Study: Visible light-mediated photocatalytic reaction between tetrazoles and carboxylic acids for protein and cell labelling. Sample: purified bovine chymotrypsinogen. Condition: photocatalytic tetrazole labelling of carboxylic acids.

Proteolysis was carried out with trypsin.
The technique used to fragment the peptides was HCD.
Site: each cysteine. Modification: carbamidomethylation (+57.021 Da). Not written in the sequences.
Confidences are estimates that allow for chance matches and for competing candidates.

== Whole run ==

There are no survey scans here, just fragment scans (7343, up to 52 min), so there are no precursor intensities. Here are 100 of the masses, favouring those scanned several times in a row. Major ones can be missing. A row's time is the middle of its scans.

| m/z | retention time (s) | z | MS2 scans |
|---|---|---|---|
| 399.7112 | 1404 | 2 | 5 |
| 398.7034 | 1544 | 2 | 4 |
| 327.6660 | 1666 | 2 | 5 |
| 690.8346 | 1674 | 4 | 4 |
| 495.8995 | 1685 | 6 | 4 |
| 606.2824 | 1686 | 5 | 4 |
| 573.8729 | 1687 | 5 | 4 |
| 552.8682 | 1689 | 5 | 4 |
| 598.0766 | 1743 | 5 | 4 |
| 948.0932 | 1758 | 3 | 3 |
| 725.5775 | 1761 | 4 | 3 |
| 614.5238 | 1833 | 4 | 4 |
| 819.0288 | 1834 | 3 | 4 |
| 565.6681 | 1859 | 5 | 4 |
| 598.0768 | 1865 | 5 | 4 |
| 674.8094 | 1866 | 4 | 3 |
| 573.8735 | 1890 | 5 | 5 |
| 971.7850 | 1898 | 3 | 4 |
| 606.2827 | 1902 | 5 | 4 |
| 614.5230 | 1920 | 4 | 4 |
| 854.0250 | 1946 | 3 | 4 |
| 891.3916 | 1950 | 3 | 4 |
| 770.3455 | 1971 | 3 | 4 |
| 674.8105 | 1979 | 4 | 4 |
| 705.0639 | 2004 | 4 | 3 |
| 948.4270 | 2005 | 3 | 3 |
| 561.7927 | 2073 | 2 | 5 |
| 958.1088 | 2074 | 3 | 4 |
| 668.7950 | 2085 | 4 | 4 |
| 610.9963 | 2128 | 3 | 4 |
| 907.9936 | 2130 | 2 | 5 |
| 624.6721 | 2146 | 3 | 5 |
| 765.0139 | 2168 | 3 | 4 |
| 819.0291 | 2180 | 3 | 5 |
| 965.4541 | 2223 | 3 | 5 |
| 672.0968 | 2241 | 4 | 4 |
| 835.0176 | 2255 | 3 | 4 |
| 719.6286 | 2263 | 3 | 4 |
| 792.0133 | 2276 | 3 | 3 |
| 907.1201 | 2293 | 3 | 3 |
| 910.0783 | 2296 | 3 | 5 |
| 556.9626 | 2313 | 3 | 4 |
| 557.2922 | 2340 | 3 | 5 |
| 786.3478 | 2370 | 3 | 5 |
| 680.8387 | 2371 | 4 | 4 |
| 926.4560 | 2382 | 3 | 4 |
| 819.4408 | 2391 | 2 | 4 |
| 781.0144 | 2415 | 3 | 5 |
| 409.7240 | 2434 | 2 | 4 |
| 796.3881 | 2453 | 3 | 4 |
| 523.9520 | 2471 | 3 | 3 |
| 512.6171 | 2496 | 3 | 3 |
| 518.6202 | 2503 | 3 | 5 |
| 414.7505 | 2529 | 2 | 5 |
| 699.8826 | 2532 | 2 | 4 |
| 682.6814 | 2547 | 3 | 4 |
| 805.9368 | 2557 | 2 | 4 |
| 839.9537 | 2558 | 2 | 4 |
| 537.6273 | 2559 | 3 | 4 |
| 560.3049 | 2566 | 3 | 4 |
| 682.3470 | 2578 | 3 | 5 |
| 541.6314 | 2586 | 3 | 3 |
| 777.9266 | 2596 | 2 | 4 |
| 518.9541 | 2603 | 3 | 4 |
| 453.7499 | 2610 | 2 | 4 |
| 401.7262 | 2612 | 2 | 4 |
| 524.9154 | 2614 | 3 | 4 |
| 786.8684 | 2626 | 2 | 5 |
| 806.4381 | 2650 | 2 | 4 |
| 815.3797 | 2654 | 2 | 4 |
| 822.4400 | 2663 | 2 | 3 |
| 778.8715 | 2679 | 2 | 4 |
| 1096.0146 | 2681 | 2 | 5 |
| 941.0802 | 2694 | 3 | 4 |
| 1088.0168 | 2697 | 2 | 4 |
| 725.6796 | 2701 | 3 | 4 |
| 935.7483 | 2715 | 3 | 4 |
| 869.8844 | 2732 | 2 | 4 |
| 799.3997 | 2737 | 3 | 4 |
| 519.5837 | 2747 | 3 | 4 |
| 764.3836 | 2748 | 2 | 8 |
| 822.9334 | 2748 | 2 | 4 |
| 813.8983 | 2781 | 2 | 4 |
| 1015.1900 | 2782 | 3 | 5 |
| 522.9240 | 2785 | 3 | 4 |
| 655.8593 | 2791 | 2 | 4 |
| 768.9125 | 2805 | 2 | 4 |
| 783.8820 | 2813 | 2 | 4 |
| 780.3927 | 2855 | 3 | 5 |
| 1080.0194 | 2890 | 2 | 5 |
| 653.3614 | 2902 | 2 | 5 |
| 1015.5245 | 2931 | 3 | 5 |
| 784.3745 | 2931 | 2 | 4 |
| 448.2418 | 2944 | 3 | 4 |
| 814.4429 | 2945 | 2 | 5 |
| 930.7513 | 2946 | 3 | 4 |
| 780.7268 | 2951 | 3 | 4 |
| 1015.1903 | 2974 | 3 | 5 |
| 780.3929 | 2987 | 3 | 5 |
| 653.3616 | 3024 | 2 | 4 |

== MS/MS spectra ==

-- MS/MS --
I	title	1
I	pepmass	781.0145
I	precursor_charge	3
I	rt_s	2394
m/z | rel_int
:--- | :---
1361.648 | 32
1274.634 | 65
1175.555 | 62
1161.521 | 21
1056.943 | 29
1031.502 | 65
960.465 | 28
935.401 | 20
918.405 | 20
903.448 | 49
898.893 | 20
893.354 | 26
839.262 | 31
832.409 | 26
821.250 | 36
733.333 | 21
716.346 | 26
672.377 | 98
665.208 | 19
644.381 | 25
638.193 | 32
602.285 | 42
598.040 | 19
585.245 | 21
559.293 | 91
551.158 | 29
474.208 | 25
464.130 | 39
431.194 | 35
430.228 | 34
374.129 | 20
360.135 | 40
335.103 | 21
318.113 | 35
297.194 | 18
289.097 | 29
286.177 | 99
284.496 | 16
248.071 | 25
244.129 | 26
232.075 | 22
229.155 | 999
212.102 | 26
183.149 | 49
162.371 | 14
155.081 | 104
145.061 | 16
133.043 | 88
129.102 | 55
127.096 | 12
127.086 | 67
Top candidate: IKDAMICAGASGVSSCMGDSGGPL
Conf.: 0.99
Source protein: Chymotrypsinogen A (P00766)
Annotation:
229.155: y2
286.177: y3
430.228: y5
602.285: y7
733.333: y8
893.354: y9
559.293: b5
672.377: b6
832.409: b7
903.448: b8
960.465: b9
1031.502: b10
1175.555: b12
1274.634: b13
1361.648: b14
898.893: b18++
1056.943: b22++
716.346: b15-NH3++
644.381: a6
127.086: int(GP-CO)
145.061: int(SG)
155.081: int(GP)
212.102: int(GGP)
232.075: int(CA)
244.129: int(KD)
248.071: int(SC)
289.097: int(CAG)
318.113: int(DAM)
335.103: int(SSC)
360.135: int(CAGA)
431.194: int(DAMI)
464.130: int(CMGD)
133.043: Imm-C(cam)

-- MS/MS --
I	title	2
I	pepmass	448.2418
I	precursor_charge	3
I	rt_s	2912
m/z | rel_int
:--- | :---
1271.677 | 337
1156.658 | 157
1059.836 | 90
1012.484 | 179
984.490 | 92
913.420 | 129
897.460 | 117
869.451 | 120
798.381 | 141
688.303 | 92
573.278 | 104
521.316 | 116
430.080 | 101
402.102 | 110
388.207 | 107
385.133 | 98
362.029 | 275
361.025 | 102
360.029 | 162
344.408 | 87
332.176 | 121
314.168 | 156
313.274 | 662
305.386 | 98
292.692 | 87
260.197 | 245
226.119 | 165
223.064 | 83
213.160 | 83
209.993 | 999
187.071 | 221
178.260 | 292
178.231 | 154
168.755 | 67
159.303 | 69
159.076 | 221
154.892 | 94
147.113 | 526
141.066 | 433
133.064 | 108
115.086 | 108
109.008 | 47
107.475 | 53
Top candidate: ADDGRPFPQVIK
Conf.: 0.98
Source protein: Fructose-bisphosphate aldolase A (ALDOA, P00883, Oryctolagus cuniculus)
Annotation:
147.113: y1
260.197: y2
292.692: y5++
521.316: y9++
1156.658: y10
1271.677: y11
187.071: b2
159.076: a2

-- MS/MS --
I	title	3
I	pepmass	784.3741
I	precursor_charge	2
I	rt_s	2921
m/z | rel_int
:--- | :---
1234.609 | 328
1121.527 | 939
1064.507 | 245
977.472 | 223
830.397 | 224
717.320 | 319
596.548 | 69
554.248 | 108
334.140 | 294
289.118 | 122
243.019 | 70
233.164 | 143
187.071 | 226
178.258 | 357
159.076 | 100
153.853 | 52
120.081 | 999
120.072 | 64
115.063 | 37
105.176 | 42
Top candidate: DAFLGSFLYEYSR
Conf.: 0.99
Source protein: Albumin (ALB, P02769)
Annotation:
717.320: y5
830.397: y6
977.472: y7
1064.507: y8
1121.527: y9
1234.609: y10
187.071: b2
334.140: b3
159.076: a2
120.081: Imm-F

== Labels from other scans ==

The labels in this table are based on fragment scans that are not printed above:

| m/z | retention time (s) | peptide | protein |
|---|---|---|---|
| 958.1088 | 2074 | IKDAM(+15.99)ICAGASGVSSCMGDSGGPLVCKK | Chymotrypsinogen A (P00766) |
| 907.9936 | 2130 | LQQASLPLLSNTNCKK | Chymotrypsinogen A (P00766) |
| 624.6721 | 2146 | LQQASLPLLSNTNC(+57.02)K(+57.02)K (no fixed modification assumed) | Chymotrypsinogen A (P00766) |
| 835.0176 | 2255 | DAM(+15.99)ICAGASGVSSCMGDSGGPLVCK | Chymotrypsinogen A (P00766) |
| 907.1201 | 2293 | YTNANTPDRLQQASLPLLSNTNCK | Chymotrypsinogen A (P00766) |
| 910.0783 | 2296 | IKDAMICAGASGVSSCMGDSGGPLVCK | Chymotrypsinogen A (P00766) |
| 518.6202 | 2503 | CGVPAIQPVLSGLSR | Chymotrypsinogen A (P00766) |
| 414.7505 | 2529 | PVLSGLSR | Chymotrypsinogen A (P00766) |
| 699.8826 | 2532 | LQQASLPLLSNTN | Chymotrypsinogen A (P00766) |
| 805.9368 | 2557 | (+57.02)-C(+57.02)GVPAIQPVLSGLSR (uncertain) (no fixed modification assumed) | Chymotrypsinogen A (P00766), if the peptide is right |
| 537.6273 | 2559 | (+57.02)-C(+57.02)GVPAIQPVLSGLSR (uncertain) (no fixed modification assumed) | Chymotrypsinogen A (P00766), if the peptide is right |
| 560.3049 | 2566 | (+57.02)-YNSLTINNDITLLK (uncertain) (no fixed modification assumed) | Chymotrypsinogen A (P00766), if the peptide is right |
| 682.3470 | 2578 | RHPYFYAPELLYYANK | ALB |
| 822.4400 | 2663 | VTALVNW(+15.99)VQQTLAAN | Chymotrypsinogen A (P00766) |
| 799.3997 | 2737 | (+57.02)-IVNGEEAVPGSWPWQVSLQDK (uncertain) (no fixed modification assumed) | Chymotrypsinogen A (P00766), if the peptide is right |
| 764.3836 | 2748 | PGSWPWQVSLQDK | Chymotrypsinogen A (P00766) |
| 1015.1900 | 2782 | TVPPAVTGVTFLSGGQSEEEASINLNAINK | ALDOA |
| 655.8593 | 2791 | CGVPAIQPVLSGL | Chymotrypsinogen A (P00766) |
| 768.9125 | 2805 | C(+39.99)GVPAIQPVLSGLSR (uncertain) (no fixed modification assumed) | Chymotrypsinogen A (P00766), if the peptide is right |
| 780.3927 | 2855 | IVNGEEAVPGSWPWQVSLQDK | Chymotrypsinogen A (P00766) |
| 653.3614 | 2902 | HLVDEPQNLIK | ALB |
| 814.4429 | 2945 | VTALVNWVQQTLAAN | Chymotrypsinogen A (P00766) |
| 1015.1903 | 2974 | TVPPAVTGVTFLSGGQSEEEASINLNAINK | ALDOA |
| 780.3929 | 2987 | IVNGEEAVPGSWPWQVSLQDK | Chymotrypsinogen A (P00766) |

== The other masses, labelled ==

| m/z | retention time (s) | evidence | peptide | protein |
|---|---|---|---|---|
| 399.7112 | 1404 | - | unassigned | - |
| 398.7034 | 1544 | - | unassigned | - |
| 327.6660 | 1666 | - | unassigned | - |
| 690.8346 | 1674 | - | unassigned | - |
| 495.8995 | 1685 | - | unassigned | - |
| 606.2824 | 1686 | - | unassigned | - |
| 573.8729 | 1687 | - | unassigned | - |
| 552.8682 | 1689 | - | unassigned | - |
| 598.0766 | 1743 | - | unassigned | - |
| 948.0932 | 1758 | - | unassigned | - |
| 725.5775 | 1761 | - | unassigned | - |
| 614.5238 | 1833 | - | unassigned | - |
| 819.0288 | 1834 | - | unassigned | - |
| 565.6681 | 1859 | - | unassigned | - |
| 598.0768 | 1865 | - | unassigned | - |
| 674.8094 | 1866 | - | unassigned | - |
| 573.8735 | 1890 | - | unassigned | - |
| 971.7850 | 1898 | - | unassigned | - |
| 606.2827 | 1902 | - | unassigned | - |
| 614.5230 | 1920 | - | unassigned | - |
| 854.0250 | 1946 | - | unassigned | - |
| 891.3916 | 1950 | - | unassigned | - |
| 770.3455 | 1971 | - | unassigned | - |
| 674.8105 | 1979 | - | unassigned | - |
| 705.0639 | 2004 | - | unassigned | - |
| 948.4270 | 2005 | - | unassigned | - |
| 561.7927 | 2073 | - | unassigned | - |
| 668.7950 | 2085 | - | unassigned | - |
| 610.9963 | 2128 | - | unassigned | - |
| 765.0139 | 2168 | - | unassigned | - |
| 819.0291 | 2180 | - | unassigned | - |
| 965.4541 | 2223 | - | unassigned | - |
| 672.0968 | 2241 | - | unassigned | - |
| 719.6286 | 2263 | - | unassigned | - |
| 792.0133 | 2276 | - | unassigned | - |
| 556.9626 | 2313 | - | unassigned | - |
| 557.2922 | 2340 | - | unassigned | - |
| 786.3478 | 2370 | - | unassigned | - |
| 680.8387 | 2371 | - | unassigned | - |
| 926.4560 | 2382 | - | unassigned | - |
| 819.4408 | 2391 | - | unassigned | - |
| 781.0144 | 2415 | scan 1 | IKDAMICAGASGVSSCMGDSGGPL | Chymotrypsinogen A (P00766) |
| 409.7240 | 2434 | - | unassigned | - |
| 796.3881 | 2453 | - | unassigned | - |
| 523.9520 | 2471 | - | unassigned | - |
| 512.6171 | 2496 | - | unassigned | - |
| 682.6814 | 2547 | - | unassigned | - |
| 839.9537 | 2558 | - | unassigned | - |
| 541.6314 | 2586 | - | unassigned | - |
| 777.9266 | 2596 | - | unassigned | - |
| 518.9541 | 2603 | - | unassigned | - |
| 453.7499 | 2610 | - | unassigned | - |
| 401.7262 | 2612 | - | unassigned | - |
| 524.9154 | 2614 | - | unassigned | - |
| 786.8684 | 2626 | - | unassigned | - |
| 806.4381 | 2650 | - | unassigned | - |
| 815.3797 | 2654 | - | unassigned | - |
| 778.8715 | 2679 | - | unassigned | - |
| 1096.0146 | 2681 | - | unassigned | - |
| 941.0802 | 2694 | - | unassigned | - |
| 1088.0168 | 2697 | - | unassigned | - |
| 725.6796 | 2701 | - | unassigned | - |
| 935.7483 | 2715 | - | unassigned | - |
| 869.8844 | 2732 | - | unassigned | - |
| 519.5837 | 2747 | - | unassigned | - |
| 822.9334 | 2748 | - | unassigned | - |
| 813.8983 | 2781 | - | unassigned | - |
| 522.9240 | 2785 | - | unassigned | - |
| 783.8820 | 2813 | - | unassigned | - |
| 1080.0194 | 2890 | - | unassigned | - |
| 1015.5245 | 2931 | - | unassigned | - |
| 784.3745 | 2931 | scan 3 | DAFLGSFLYEYSR | ALB |
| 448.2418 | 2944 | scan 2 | ADDGRPFPQVIK | ALDOA |
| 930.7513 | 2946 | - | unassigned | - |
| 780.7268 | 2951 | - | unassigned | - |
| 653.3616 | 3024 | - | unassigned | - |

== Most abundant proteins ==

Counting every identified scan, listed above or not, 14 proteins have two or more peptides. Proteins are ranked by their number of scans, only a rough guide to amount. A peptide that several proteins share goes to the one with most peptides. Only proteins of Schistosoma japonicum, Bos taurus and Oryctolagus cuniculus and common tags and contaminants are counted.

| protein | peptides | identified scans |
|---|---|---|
| Chymotrypsinogen A (P00766) | 86 | 484 |
| Albumin (ALB, P02769) | 43 | 169 |
| Fructose-bisphosphate aldolase A (ALDOA, P00883, Oryctolagus cuniculus) | 21 | 47 |
| Keratin, type II cytoskeletal 1 (KRT1, P04264, Homo sapiens), a common contaminant | 16 | 16 |
| Chymotrypsinogen B (P00767) | 10 | 15 |
| Keratin, type I cytoskeletal 10 (KRT10, P13645, Homo sapiens), a common contaminant | 11 | 11 |
| L-lactate dehydrogenase A chain (LDHA, P13491, Oryctolagus cuniculus) | 9 | 11 |
| Serine protease 1 (PRSS1, P00760) | 7 | 8 |
| Keratin, type II cytoskeletal 2 epidermal (KRT2, P35908, Homo sapiens), a common contaminant | 6 | 6 |
| Colipase (CLPS, A0JNQ7) | 5 | 6 |
| Trypsin (P00761, Sus scrofa), a common contaminant | 5 | 6 |
| Tropomyosin alpha-1 chain (TPM1, Q5KR49) (or a close relative) | 5 | 5 |
| Transthyretin (TTR, O46375) | 2 | 2 |
| Streptavidin (P22629, Streptomyces avidinii), a common contaminant | 2 | 2 |